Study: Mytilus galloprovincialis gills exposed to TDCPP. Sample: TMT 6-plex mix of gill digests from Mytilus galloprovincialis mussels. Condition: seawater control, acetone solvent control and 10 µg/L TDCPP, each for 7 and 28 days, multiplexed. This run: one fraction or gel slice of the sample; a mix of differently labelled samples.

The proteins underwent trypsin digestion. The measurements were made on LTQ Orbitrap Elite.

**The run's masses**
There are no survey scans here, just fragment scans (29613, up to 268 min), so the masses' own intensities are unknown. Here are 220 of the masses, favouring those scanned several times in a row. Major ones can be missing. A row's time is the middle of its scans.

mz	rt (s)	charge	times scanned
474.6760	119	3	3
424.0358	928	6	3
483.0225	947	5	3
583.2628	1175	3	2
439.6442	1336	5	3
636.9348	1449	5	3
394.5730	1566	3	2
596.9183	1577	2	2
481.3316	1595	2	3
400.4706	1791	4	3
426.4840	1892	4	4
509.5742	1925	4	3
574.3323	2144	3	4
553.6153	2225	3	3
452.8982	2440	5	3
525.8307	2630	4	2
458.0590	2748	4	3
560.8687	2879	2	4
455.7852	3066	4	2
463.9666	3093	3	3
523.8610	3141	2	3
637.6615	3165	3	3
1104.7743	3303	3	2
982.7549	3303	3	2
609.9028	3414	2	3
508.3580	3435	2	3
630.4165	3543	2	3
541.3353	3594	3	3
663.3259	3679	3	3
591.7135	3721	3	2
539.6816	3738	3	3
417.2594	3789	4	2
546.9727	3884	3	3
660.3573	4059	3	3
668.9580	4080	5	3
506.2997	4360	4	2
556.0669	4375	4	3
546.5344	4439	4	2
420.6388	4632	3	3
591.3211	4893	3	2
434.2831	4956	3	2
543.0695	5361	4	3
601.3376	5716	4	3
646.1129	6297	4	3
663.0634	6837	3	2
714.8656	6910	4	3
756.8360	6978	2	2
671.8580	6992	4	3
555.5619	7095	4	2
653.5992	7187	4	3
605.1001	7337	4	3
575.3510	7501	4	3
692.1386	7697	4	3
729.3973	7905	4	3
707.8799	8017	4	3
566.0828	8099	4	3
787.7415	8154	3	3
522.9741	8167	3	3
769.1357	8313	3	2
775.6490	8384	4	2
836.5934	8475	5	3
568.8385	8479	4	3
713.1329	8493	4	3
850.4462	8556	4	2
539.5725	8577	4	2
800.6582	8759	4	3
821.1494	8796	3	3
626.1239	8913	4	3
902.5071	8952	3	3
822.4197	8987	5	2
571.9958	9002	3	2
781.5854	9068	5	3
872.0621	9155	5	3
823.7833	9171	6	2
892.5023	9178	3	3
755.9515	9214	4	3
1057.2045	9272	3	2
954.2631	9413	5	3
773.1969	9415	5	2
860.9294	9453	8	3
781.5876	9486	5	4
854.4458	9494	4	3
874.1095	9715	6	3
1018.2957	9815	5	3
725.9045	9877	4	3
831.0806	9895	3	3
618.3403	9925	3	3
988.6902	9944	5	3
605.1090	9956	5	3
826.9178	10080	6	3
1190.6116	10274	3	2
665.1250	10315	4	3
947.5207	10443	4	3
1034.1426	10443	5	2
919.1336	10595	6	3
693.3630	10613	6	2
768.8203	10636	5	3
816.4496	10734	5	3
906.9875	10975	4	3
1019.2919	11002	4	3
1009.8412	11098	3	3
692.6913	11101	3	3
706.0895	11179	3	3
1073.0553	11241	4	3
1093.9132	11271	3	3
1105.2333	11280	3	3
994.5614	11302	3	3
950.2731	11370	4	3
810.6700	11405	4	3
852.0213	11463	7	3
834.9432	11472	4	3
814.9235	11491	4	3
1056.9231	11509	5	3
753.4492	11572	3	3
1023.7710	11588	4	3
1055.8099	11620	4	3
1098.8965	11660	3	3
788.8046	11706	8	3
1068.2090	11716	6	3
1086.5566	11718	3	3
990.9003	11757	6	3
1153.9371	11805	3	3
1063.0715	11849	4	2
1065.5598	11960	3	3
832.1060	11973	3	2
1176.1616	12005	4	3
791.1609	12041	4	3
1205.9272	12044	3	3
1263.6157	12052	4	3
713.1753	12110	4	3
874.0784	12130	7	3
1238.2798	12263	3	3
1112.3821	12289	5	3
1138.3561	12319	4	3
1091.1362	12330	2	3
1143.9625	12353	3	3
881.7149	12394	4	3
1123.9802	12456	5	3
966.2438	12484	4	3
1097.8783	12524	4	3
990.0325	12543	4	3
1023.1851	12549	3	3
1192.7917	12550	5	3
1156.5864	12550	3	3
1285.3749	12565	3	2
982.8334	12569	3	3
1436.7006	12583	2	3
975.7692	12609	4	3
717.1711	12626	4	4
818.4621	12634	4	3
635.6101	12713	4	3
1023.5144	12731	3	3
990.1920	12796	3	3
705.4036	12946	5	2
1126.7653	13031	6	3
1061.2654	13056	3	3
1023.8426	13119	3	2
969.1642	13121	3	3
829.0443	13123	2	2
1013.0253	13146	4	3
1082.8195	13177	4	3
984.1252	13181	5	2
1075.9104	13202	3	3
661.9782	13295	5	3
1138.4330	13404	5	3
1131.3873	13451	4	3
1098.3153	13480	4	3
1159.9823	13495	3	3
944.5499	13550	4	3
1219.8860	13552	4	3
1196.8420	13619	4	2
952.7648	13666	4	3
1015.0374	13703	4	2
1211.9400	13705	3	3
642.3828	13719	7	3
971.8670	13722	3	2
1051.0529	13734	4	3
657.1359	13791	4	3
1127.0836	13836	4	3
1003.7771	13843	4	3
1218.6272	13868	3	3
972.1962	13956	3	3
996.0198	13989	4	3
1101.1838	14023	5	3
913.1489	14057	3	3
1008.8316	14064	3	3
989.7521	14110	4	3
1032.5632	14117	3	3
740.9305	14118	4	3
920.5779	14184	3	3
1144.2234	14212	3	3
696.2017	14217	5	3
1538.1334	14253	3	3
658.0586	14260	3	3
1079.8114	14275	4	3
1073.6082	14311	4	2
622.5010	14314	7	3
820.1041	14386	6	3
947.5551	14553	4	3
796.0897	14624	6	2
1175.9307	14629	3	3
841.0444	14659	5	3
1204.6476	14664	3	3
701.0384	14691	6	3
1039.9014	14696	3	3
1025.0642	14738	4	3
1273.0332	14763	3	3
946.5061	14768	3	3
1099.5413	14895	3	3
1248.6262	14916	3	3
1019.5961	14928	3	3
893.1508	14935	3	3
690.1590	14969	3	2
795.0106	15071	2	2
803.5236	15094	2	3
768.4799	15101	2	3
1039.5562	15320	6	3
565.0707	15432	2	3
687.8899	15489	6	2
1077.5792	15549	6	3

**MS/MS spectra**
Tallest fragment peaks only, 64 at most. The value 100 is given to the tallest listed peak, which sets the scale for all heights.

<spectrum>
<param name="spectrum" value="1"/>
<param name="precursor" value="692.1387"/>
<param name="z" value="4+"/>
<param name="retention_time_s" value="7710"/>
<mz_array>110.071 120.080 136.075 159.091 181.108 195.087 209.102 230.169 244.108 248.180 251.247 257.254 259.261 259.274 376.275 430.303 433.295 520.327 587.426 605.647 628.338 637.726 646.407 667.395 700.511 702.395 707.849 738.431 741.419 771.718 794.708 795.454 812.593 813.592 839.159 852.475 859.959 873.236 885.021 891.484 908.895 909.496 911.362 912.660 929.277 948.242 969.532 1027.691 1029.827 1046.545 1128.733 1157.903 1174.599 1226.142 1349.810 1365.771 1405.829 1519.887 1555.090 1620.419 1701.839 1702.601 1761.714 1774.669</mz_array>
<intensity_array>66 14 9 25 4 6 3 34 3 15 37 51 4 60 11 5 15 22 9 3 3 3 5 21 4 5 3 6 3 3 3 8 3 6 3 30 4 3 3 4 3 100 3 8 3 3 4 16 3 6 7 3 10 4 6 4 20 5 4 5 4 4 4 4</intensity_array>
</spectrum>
Explained peaks: y8 909.496, imm(H) 110.071, intact tag 230.169, y7 852.475, imm(W) 159.091, y3 520.327, y4 667.395, b9 1405.829, b5 1027.691, y2 433.295, imm(F) 120.080, y1 376.275, b1 587.426, imm(Y) 136.075, y6 795.454, b4 912.660, b6 1128.733, y9 1046.545, y5 738.431, internal-HG 195.087, b3 813.592, b7^2+ 646.407, b2 700.511, internal-AH-28 181.108, y8-18 891.484, internal-AH 209.102, internal-GW 244.108
Assignment: [TMT6plex]-K[TMT6plex]IIVDTYGGWGAHGGGAFSGK[TMT6plex] - firm, 99%

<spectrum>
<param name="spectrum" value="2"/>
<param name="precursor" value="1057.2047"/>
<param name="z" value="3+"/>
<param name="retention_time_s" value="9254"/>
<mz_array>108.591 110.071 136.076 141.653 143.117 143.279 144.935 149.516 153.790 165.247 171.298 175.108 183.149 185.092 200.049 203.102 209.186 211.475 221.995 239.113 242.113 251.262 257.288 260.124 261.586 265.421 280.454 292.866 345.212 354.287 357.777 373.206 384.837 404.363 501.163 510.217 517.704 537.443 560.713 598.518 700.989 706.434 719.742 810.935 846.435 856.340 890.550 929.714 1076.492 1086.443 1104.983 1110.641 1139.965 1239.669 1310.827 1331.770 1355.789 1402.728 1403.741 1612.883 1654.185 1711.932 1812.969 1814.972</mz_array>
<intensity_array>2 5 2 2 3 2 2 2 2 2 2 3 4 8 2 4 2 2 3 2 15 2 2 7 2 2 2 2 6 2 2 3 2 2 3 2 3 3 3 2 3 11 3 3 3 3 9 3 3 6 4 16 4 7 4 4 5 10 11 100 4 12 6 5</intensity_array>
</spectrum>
Explained peaks: y14 1612.883, y10 1110.641, b3-18 242.113, y15 1711.932, y6 706.434, y12 13C 1403.741, y12 1402.728, y8 890.550, b2-18 185.092, y11 1239.669, b3 260.124, y6-17^2+ 345.212, y16 1812.969, imm(H) 110.071, b2 203.102, b4 373.206, a2 175.108, imm(Y) 136.076, internal-HT 239.113
Assignment: TTGIVMDSGDGVSHTVPIYEGYALPHAILR - good, 90%

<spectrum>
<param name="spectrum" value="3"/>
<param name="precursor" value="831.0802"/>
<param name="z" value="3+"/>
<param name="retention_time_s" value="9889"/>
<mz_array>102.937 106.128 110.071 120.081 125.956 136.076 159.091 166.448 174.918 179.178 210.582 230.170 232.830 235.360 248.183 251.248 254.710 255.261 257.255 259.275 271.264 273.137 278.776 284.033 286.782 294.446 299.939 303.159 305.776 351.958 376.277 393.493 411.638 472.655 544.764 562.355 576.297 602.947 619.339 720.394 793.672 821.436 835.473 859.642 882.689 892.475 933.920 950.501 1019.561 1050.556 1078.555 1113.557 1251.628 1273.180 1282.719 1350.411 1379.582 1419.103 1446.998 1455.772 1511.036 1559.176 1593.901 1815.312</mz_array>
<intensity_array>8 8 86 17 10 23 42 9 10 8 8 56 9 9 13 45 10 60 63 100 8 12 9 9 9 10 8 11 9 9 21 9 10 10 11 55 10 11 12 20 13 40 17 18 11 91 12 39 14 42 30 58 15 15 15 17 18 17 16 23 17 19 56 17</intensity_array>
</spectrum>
Explained peaks: b7 892.475, imm(H) 110.071, y6 1113.557, intact tag 230.170, y2 562.355, imm(W) 159.091, a8 1050.556, b6 821.436, y5 950.501, b8 1078.555, imm(Y) 136.076, y1 376.277, b5 720.394, imm(F) 120.081, y4 835.473, b4 619.339
Assignment: [TMT6plex]-ANFGTTAWYHYDC[Carbamidomethyl]IWK[TMT6plex] - firm, 99%

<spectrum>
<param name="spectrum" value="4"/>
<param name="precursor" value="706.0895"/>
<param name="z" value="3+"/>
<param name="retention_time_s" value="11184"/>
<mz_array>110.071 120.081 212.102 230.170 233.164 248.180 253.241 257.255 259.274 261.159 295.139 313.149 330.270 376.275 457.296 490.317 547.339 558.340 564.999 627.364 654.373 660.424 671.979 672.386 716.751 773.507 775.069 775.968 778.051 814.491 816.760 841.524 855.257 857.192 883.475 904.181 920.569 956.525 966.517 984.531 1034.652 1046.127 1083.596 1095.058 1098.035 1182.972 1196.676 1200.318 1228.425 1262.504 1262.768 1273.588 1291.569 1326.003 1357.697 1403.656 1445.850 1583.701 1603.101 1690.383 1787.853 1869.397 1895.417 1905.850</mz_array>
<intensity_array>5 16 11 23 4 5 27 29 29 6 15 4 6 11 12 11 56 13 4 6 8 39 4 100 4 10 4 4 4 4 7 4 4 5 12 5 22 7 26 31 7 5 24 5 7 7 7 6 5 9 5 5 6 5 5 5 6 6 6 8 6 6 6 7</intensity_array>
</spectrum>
Explained peaks: b4 672.386, y3 547.339, y4 660.424, b7 984.531, b7-18 966.517, b8 1083.596, intact tag 230.170, y6 920.569, imm(F) 120.081, internal-TNP-18 295.139, b3 558.340, b2 457.296, b6 883.475, y2 490.317, y1 376.275, internal-NP 212.102, y5 773.507, b4-18 654.373, b9 1196.676, internal-IF 261.159, internal-TNP 313.149, internal-IF-28 233.164
Assignment: [TMT6plex]-NLTNPNTVIFLIGNK[TMT6plex] - firm, 99%

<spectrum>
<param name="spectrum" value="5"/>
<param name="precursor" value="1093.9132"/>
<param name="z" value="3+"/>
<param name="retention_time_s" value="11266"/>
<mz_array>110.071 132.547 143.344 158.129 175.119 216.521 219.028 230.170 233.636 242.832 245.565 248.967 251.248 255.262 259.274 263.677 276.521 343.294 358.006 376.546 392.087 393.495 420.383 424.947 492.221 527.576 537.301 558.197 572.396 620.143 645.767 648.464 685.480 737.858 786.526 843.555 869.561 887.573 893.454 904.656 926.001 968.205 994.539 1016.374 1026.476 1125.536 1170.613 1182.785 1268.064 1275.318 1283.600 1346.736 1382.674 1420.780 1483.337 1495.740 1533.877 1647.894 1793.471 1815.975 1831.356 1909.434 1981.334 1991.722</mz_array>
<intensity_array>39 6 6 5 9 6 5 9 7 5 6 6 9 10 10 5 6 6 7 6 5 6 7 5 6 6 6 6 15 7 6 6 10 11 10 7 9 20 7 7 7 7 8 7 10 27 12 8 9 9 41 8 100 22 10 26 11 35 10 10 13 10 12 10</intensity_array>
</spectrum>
Explained peaks: y13 1382.674, y12 1283.600, imm(H) 110.071, b13 1647.894, y10 1125.536, y14 1495.740, b11 1420.780, b6 887.573, b3 572.396, b12 1533.877, b4 685.480, b5 786.526, y1 175.119, b6-18 869.561, intact tag 230.170, y8 893.454
Assignment: TLK[TMT6plex]LTTPTYGDLNHLVSATMSGVTTC[Carbamidomethyl]LR - good, 90%

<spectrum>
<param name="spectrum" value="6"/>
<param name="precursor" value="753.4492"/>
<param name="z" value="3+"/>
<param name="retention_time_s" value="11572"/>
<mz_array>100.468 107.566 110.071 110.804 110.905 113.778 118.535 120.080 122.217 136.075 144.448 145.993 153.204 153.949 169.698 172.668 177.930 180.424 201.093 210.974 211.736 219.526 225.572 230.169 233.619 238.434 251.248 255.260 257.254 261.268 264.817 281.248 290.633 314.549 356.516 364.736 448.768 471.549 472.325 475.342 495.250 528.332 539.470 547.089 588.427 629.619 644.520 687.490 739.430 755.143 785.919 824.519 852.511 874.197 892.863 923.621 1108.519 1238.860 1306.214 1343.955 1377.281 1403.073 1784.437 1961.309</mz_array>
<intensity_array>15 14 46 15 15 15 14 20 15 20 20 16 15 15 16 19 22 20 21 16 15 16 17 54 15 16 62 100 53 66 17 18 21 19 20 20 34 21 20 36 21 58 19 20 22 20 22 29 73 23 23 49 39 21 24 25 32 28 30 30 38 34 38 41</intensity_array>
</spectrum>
Explained peaks: b5 739.430, b3 528.332, intact tag 230.169, a6 824.519, b6 852.511, y2 475.342, y4 687.490, y3 588.427, imm(Y) 136.075, imm(F) 120.080
Assignment: [TMT6plex]-GLQPNIYPSPFQVLVK[TMT6plex] - good, 90%

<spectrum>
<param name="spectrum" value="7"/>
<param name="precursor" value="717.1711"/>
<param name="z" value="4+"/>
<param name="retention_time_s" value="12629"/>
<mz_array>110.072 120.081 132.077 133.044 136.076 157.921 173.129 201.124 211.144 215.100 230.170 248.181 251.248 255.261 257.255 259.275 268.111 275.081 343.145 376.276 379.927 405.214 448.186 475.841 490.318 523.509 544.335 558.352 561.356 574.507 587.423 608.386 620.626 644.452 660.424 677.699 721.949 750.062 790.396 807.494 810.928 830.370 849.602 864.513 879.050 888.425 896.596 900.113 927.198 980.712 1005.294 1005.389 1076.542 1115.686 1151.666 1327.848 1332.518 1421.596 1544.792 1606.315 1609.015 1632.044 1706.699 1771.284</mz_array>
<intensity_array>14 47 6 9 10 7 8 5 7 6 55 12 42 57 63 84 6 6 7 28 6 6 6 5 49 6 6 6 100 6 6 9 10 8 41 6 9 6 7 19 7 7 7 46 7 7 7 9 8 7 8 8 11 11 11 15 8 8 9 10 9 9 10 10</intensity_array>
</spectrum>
Explained peaks: y3 561.356, intact tag 230.170, y2 490.318, imm(F) 120.081, y6 864.513, y4 660.424, y1 376.276, y5 807.494, b8 1327.848, y9 1151.666, imm(C(cam)) 133.044, b2 644.452, y3-17 544.335, b1 587.423, b6^2+ 558.352, internal-C[Carbamidomethyl]ISS 448.186, internal-SLGF 405.214
Assignment: [TMT6plex]-K[TMT6plex]GPFLNVINC[Carbamidomethyl]ISSLGFVANK[TMT6plex] - firm, 99%

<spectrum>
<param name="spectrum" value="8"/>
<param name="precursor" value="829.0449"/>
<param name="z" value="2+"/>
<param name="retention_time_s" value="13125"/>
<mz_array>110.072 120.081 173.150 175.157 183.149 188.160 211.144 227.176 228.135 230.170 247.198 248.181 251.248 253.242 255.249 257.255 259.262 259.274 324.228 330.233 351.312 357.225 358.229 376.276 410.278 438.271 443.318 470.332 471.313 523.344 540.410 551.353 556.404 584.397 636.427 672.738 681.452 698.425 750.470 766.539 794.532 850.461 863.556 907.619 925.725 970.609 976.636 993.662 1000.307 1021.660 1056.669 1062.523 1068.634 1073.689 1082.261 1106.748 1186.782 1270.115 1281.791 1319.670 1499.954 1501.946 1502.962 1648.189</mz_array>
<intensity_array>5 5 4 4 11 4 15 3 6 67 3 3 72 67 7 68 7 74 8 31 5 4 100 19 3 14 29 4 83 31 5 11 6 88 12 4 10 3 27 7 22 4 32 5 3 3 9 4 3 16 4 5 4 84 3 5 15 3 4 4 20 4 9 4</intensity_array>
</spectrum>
Explained peaks: b1 358.229, b3 584.397, y7 1073.689, b2 471.313, intact tag 230.170, y5 863.556, a1 330.233, y2 523.344, a2 443.318, y4 750.470, b5 794.532, y1 376.276, b7 1021.660, internal-LP 211.144, y8 1186.782, internal-PILN 438.271, y3 636.427, internal-PILNI 551.353, internal-LP-28 183.149, b4 681.452, y6 976.636, internal-ILP 324.228, a5 766.539, a3 556.404, internal-LN 228.135, imm(F) 120.081, b6 907.619, a7 993.662, y7-17 1056.669, internal-IL 227.176, internal-PILNIF 698.425
Assignment: [TMT6plex]-QILPILNIFK[TMT6plex] - firm, 99%

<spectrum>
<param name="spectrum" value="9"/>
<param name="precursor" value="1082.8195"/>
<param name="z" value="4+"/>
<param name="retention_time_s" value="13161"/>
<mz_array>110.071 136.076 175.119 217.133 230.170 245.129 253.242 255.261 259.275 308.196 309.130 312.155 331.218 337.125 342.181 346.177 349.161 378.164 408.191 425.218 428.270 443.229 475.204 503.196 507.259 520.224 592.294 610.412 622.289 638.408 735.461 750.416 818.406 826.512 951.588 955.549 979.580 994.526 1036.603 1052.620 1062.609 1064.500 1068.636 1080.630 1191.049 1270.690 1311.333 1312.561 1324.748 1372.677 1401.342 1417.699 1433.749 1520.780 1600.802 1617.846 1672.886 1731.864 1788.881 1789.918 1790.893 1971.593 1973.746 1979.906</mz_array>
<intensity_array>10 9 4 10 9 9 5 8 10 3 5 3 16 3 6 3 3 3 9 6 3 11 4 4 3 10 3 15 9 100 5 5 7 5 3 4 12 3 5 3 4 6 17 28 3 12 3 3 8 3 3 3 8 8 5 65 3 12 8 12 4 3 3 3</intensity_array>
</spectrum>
Explained peaks: b4 638.408, y11 1617.846, b8 1080.630, y6 1068.636, b1 331.218, a4 610.412, b7 979.580, y12 1731.864, y8 1270.690, internal-PPFT 443.229, imm(H) 110.071, internal-PF-28 217.133, internal-PNHGN 520.224, internal-PF 245.129, intact tag 230.170, internal-PFYVD 622.289, internal-PFY 408.191, imm(Y) 136.076, y9 1433.749, y13 1788.881, y10 1520.780, b10 1324.748, internal-PPF 342.181, b5 735.461, y11-17 1600.802, internal-NHG 309.130, y4 826.512, y5 955.549, y1 175.119, b8-18 1062.609, internal-PNH 349.161, a7 951.588, internal-PPL 308.196, internal-YVD 378.164, internal-PFYV 507.259, internal-PFT 346.177, b2 428.270
Assignment: [TMT6plex]-TPPLPPFTPFYVDLTYIPNHGNPSYSDIEFFK[TMT6plex]R - firm, 99%

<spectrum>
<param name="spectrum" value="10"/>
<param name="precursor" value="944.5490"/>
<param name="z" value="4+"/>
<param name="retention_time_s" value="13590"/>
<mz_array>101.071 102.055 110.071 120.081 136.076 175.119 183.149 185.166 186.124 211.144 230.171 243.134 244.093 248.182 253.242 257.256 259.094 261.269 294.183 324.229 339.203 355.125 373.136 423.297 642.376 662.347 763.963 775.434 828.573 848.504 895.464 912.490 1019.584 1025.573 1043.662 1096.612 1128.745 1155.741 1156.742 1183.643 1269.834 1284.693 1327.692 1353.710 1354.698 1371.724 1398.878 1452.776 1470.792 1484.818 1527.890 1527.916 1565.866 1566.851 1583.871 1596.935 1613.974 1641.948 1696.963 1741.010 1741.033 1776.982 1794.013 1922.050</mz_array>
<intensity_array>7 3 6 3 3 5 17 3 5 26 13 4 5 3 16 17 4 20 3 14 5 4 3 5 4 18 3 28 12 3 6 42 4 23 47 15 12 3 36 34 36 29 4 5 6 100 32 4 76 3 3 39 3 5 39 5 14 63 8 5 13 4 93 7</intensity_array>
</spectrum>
Explained peaks: y13 1371.724, y17 1794.013, y14 1470.792, b11 1641.948, b6 1043.662, y8 912.490, y15 1583.871, b10 1527.916, b7 1156.742, b8 1269.834, y11 1183.643, b9 1398.878, y12 1284.693, y7 775.434, internal-PL 211.144, y9 1025.573, y6 662.347, internal-PL-28 183.149, y10 1096.612, a11 1613.974, internal-PLL 324.229, intact tag 230.171, b12 1741.033, a7 1128.745, b4 828.573, y16 1696.963, imm(Q) 101.071, y8-17 895.464, imm(H) 110.071, y13-17 1354.698, y1 175.119, internal-EN 244.093, internal-PLLV 423.297, y13-18 1353.710, y15-17 1566.851, internal-LQP 339.203, internal-EEN-18 355.125, y17-17 1776.982, y14-18 1452.776, internal-LE 243.134, internal-EE 259.094, y15-18 1565.866, imm(E) 102.055, internal-EEN 373.136
Assignment: [TMT6plex]-K[TMT6plex]GAITNILEENVLQPLLVSTSAIHLASETVR - firm, 99%

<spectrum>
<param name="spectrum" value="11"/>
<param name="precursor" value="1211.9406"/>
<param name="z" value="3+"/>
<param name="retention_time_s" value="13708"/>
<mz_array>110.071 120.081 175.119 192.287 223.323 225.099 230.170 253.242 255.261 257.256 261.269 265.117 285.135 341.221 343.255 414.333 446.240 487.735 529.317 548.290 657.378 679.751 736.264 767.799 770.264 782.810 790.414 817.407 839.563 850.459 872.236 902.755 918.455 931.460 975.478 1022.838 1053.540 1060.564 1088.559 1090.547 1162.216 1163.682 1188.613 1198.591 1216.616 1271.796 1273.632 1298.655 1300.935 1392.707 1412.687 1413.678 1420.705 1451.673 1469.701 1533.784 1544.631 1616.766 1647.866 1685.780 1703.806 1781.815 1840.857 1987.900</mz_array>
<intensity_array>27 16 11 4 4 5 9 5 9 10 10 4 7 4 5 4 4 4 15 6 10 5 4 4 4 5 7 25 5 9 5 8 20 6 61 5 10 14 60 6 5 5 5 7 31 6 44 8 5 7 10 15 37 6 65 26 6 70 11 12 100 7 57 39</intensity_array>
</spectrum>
Explained peaks: y17 1703.806, y16 1616.766, y15 1469.701, b7 975.478, b8 1088.559, y18 1840.857, b10 1273.632, b11 1420.705, b9 1216.616, imm(H) 110.071, b12 1533.784, b5 817.407, b6 918.455, imm(F) 120.081, y14 13C 1413.678, b3 529.317, a8 1060.564, y17-18 1685.780, y1 175.119, y9 1053.540, y14 1412.687, b4 657.378, intact tag 230.170, y12 1298.655, b9-18 1198.591, a11 1392.707, internal-FH 285.135, y4 548.290, b1 343.255, internal-HS 225.099, internal-LQGF 446.240
Assignment: [TMT6plex]-LADQC[Carbamidomethyl]TGLQGFLIFHSFGGGTGSGFTSLLMER - firm, 99%

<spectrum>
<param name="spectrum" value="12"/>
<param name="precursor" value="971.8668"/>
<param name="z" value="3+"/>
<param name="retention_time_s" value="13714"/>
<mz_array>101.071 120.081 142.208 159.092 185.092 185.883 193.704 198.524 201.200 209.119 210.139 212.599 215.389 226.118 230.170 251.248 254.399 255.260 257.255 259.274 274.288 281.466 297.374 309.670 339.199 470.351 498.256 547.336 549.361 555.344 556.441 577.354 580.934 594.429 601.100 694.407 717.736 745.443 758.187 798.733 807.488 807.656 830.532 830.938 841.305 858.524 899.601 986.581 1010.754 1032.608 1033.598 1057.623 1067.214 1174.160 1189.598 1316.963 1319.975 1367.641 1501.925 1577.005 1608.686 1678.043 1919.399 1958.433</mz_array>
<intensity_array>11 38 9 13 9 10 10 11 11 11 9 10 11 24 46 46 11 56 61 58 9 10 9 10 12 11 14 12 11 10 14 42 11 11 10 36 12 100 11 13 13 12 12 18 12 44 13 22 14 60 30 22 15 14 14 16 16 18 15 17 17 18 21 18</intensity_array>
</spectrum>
Explained peaks: b5 745.443, y7 1032.608, intact tag 230.170, b6 858.524, b3 577.354, imm(F) 120.081, y4 694.407, b8 1057.623, b7 986.581, y5 807.488, y3 547.336, y4-17^2+ 339.199, a6 830.532, imm(Q) 101.071, a3 549.361
Assignment: [TMT6plex]-ISFPAIQATPSFSSAFPQIFNGK[TMT6plex] - good, 90%

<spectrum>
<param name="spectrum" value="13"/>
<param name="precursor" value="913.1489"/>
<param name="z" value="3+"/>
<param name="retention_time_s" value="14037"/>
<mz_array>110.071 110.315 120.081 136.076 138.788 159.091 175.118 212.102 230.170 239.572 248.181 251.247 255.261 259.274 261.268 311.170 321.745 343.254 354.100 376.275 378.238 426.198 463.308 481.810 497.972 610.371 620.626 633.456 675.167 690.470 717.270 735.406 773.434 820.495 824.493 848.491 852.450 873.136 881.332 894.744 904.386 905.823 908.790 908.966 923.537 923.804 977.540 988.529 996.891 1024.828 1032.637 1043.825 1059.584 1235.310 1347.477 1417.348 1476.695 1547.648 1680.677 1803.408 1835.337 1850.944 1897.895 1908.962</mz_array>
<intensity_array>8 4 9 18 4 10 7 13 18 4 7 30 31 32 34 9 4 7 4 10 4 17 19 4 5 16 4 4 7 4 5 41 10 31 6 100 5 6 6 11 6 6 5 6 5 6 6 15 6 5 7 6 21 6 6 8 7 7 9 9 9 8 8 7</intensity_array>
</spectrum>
Explained peaks: b6 848.491, b5 735.406, a6 820.495, b8 1059.584, y2 463.308, imm(Y) 136.076, intact tag 230.170, internal-PNVD 426.198, y3 610.371, y6 988.529, y1 376.275, y4 773.434, imm(F) 120.081, internal-PNV 311.170, b15 1850.944, b1 343.254
Assignment: [TMT6plex]-IFMGGLPNVDAEYLTNYFSK[TMT6plex] - firm, 99%

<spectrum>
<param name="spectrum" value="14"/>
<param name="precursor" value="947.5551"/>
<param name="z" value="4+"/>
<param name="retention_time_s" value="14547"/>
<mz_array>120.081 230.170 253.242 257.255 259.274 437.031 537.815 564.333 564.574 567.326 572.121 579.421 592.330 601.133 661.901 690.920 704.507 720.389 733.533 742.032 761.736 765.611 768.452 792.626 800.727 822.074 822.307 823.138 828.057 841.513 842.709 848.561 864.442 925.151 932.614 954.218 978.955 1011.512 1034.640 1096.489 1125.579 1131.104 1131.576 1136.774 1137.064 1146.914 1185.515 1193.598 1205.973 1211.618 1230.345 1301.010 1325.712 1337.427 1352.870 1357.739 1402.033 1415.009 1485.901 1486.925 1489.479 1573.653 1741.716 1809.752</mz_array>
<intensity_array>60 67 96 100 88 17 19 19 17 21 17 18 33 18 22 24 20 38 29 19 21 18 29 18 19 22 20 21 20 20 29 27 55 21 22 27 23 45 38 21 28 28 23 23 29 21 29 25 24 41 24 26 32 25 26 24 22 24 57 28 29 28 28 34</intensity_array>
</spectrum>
Explained peaks: intact tag 230.170, imm(F) 120.081, b6 864.442, b7 1011.512, b9 1211.618, y4 1034.640, b4 720.389, b3 592.330, y2 733.533, y3 848.561, a3 564.333
Assignment: [TMT6plex]-NTFQSGFLSILYSIGSK[TMT6plex]PLQIWDK[TMT6plex]K[TMT6plex] - good, 90%

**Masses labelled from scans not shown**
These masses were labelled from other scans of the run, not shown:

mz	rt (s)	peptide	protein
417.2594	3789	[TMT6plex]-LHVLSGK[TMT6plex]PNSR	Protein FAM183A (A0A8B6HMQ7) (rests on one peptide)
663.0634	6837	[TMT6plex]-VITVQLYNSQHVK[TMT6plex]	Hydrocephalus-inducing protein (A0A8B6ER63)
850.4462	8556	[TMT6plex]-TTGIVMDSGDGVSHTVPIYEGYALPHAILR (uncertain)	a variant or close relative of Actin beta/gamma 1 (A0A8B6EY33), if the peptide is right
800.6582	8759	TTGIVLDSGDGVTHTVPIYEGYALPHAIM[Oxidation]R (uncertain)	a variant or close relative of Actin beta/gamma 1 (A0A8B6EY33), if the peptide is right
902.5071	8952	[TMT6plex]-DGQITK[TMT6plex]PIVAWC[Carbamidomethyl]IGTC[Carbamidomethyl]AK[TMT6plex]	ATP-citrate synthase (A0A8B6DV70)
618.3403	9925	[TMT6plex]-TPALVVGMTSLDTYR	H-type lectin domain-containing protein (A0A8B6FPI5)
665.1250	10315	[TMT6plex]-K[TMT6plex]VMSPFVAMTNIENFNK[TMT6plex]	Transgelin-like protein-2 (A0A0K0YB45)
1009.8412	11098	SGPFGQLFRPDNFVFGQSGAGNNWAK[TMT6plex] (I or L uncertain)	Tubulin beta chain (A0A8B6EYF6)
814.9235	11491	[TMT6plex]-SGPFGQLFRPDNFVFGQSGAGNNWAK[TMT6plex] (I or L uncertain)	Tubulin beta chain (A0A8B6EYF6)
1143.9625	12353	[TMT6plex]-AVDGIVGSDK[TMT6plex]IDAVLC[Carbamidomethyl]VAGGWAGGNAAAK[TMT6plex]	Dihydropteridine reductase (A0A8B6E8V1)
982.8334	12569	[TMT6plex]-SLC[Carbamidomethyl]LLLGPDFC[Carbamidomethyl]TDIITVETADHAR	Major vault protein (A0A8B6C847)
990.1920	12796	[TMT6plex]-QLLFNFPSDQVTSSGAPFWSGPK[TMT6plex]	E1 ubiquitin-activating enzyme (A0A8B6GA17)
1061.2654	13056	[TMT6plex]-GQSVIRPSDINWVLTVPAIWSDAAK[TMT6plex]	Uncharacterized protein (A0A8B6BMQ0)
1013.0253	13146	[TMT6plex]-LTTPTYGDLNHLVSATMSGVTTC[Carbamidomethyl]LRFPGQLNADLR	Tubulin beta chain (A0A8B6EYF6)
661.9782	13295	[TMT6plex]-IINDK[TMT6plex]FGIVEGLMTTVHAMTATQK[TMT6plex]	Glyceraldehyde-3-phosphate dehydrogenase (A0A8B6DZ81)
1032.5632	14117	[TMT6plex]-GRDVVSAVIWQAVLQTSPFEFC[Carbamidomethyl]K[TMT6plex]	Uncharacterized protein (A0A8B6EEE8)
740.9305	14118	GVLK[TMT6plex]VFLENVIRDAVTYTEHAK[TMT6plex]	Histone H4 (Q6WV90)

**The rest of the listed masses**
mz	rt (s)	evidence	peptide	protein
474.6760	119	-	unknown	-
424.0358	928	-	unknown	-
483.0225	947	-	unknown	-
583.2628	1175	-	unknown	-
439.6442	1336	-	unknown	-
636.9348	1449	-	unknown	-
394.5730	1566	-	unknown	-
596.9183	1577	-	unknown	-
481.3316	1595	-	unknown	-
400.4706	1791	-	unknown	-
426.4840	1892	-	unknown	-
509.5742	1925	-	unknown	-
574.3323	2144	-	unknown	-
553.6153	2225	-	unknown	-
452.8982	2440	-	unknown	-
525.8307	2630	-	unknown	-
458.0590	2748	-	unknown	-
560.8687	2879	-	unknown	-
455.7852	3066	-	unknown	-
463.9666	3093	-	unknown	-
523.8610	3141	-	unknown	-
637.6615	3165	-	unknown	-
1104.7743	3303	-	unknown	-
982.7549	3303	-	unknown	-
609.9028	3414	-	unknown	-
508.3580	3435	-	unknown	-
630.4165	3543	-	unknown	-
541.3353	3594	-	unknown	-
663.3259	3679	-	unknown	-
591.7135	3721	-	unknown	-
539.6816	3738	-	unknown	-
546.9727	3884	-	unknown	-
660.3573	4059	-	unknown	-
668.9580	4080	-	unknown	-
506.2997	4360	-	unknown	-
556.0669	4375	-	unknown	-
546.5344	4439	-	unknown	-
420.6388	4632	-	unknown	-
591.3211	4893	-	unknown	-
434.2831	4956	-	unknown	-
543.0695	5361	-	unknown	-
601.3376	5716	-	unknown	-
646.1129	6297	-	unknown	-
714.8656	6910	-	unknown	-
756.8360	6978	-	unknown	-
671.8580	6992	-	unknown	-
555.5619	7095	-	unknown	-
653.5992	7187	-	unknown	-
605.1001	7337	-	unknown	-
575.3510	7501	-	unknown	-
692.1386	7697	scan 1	[TMT6plex]-K[TMT6plex]IIVDTYGGWGAHGGGAFSGK[TMT6plex]	S-adenosylmethionine synthase (A0A8B6BFG4)
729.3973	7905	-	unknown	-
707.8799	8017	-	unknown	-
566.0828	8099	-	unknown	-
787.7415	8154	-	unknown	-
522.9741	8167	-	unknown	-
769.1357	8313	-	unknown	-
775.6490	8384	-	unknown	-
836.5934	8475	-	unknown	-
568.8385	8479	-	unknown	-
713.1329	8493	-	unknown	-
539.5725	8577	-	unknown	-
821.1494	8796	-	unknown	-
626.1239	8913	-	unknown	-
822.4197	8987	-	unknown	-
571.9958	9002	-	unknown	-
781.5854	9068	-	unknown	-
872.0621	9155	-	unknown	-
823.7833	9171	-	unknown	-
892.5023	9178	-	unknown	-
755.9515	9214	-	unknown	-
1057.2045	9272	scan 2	TTGIVMDSGDGVSHTVPIYEGYALPHAILR	a variant or close relative of Actin beta/gamma 1 (A0A8B6EY33)
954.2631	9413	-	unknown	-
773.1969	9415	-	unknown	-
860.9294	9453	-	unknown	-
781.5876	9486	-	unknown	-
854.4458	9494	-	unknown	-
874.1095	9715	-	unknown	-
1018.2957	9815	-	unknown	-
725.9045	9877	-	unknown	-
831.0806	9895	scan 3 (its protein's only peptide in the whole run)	[TMT6plex]-ANFGTTAWYHYDC[Carbamidomethyl]IWK[TMT6plex]	PARP-type domain-containing protein (A0A8B6FDX7) (rests on one peptide)
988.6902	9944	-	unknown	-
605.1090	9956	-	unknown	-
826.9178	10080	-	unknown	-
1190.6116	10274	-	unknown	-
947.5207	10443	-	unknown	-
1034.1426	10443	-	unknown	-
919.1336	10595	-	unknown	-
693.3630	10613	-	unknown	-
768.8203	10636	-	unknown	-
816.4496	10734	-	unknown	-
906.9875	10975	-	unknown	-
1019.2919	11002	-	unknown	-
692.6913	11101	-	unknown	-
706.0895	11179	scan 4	[TMT6plex]-NLTNPNTVIFLIGNK[TMT6plex]	Ras-related protein Rab-14 (A0A8B6CUP7)
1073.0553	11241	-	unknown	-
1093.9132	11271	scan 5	TLK[TMT6plex]LTTPTYGDLNHLVSATMSGVTTC[Carbamidomethyl]LR	Tubulin beta chain (A0A8B6EYF6)
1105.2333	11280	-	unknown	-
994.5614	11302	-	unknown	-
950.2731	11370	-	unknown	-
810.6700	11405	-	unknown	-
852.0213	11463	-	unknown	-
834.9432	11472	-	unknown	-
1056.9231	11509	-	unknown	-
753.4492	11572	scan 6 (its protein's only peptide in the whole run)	[TMT6plex]-GLQPNIYPSPFQVLVK[TMT6plex]	Cytochrome b561 domain-containing protein (A0A8B6HJA5) (rests on one peptide)
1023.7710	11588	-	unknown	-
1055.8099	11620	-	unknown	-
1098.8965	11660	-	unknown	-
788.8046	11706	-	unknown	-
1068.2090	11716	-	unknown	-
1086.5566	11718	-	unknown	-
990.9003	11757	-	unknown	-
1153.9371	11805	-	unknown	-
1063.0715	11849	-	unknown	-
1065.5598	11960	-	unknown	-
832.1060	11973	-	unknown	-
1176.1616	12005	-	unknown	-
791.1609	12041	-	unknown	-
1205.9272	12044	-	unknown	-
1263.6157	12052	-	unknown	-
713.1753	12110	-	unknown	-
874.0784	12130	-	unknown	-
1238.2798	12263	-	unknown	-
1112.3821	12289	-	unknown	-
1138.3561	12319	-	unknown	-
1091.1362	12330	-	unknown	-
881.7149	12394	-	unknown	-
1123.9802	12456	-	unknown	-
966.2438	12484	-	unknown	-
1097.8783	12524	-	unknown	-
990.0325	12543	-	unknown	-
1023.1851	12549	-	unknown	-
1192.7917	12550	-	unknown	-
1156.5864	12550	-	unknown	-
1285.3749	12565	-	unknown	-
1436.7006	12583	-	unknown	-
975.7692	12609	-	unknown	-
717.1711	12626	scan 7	[TMT6plex]-K[TMT6plex]GPFLNVINC[Carbamidomethyl]ISSLGFVANK[TMT6plex]	Transgelin-like protein-2 (A0A0K0YB45)
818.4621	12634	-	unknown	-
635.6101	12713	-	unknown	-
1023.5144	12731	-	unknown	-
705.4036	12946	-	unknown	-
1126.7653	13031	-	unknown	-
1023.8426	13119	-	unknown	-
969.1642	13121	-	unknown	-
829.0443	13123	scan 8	[TMT6plex]-QILPILNIFK[TMT6plex]	Uncharacterized protein (A0A8B6ES13)
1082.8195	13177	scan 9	[TMT6plex]-TPPLPPFTPFYVDLTYIPNHGNPSYSDIEFFK[TMT6plex]R	Microtubule-associated protein 1 (A0A8B6FCP0)
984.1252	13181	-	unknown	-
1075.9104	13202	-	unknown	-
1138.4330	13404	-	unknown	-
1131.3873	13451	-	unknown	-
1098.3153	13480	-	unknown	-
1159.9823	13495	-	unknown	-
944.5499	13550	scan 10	[TMT6plex]-K[TMT6plex]GAITNILEENVLQPLLVSTSAIHLASETVR	T-complex protein 1 subunit delta (A0A8B6FND3)
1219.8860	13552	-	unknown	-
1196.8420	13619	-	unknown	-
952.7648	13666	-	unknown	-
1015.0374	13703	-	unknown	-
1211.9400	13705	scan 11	[TMT6plex]-LADQC[Carbamidomethyl]TGLQGFLIFHSFGGGTGSGFTSLLMER	Tubulin alpha chain (A0A8B6G8A7)
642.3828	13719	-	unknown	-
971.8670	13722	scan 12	[TMT6plex]-ISFPAIQATPSFSSAFPQIFNGK[TMT6plex]	tryptophan--tRNA ligase (A0A3L5TT13)
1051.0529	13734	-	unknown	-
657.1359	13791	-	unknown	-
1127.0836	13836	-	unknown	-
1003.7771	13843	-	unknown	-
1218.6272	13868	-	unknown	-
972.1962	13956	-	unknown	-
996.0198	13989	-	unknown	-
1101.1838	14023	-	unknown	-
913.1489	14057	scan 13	[TMT6plex]-IFMGGLPNVDAEYLTNYFSK[TMT6plex]	RNA-binding protein Musashi (A0A8B6D2S3)
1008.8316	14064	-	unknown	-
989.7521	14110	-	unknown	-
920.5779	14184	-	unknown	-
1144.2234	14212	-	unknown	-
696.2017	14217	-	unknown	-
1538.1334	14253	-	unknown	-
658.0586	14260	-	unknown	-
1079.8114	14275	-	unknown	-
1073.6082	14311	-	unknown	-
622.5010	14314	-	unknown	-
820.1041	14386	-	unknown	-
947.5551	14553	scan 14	[TMT6plex]-NTFQSGFLSILYSIGSK[TMT6plex]PLQIWDK[TMT6plex]K[TMT6plex]	CFA20 domain-containing protein (A0A8B6G720)
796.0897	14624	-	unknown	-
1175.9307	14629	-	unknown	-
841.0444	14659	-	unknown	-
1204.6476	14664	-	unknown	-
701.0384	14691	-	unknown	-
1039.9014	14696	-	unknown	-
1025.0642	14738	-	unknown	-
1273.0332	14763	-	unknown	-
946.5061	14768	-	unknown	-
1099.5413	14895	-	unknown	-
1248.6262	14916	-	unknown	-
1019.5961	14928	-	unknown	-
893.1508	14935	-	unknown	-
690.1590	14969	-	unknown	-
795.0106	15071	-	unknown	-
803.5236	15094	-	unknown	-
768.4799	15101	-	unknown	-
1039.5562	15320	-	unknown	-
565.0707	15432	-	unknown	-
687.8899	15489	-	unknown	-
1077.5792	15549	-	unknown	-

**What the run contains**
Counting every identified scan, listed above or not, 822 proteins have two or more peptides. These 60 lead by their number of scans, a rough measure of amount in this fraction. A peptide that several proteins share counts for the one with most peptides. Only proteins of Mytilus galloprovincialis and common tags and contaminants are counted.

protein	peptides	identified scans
Tubulin beta chain (MGAL_10B065237, A0A8B6EYF6)	41	104
Actin beta/gamma 1 (MGAL_10B003772, A0A8B6EY33)	33	58
Tubulin alpha chain (MGAL_10B003789, A0A8B6G8A7)	27	57
Histone H2A (MGAL_10B000810, A0A8B6F4A1)	18	31
Dynein heavy chain, axonemal (MGAL_10B085544, A0A8B6FT09)	26	28
Dynein heavy chain, axonemal (MGAL_10B063050, A0A8B6DPS1)	23	27
Rootletin (MGAL_10B030738, A0A8B6DTX0)	17	26
Uncharacterized protein (MGAL_10B077567, A0A8B6HIV7)	14	26
Histone H4 (Q6WV90)	14	23
Elongation factor 2 (MGAL_10B026869, A0A8B6EYD8)	12	19
ATP synthase subunit beta (MGAL_10B034457, A0A8B6H7T7)	11	18
Cofilin (MGAL_10B014486, A0A8B6CVU1)	8	18
Collagen, type VI, alpha (MGAL_10B022863, A0A8B6H779)	15	17
Paramyosin (O96064)	14	17
EF-hand domain-containing protein (MGAL_10B074860, A0A8B6GHU1)	12	17
Glyceraldehyde-3-phosphate dehydrogenase (MGAL_10B004219, A0A8B6DZ81)	11	17
phosphoenolpyruvate carboxykinase (GTP) (MGAL_10B018446, A0A8B6CG53)	13	16
Major vault protein (MGAL_10B062589, A0A8B6C847)	13	15
Uncharacterized protein (MGAL_10B067132, A0A8B6CJ24)	13	15
Histone H2B (H2B, Q6WV89)	11	15
Spectrin alpha (MGAL_10B045158, A0A8B6D810)	13	14
Poly [ADP-ribose] polymerase (MGAL_10B032600, A0A8B6CYA7)	13	14
Calponin-homology (CH) domain-containing protein (MGAL_10B092334B, A0A8B6CEG0)	12	14
SCO-spondin (MGAL_10B040589, A0A8B6DPQ0)	11	14
Tektin (MGAL_10B026084, A0A8B6GHQ1)	11	14
NAD(P) transhydrogenase, mitochondrial (MGAL_10B079845, A0A8B6HSX3)	12	13
Mitochondria-eating protein (MGAL_10B062351, A0A8B6E895)	10	13
Actinin alpha (MGAL_10B074205, A0A8B6H3U1)	9	13
Heat shock 70kDa protein 1/8 (MGAL_10B072421, A0A8B6E734)	9	13
Elongation factor 1-alpha (EF1-alpha, Q6BD10)	9	13
ADP/ATP translocase (MGAL_10B012675, A0A8B6GV47)	9	13
Clathrin heavy chain (MGAL_10B026917, A0A8B6GYC9)	12	12
Transglutaminase-like domain-containing protein (MGAL_10B086807, A0A8B6H439)	11	12
ATP synthase subunit alpha (MGAL_10B056553, A0A8B6CRC1)	11	12
Microtubule-associated protein 1 (MGAL_10B001951, A0A8B6FCP0)	10	12
Actin-interacting protein 1 (MGAL_10B076930, A0A8B6HDB4)	9	12
Beta/gamma crystallin 'Greek key' domain-containing protein (MGAL_10B016810, A0A8B6BM26)	9	12
Arginine kinase (MGAL_10B039074, A0A8B6G3L2)	9	12
Malate dehydrogenase (MGAL_10B049307, Q3S892)	8	12
Peptidyl-prolyl cis-trans isomerase (MGAL_10B026660, A0A8B6BIH5)	6	12
Small ribosomal subunit protein uS15 (MGAL_10B003200, A0A8B6D7T2)	6	12
Myosin heavy chain 6/7 (MGAL_10B051510, A0A8B6GIC2)	10	11
Large subunit ribosomal protein L4e (MGAL_10B017633, A0A8B6BT14)	10	11
Trifunctional enzyme subunit alpha, mitochondrial (MGAL_10B033388, A0A8B6CMG1)	10	11
Isocitrate dehydrogenase [NADP] (I1VYX6)	10	11
Outer dense fiber protein 3 (MGAL_10B080979, A0A8B6DJ12)	10	11
GDP-L-fucose synthase (MGAL_10B027456, A0A8B6CCQ1)	9	11
40S ribosomal protein S4 (MGAL_10B081526, A0A8B6FLH7)	9	11
Cilia- and flagella-associated protein 52 (MGAL_10B001366, A0A8B6F1U6)	7	11
dihydropyrimidinase (MGAL_10B083983, A0A8B6H9E3)	7	11
Malate dehydrogenase (MGAL_10B042068, A0A8B6C2Y2)	7	11
Myticin C (B8RD16)	7	11
C1q domain-containing protein (MGAL_10B028338, A0A8B6BQU4)	5	11
Dynein heavy chain 1, cytosolic (MGAL_10B028898, A0A8B6BRE7)	9	10
Alpha-1,4 glucan phosphorylase (MGAL_10B047227, A0A8B6CW94)	9	10
Advillin (MGAL_10B091153, A0A8B6C2D1)	9	10
Transitional endoplasmic reticulum ATPase (MGAL_10B073396, A0A8B6DJV9)	9	10
Histone H1/5 (MGAL_10B020906, A0A8B6HL96)	8	10
Heterogeneous nuclear ribonucleoprotein K (MGAL_10B008791, A0A8B6C7U1)	7	10
Tektin (MGAL_10B037938, A0A8B6HQ37)	7	10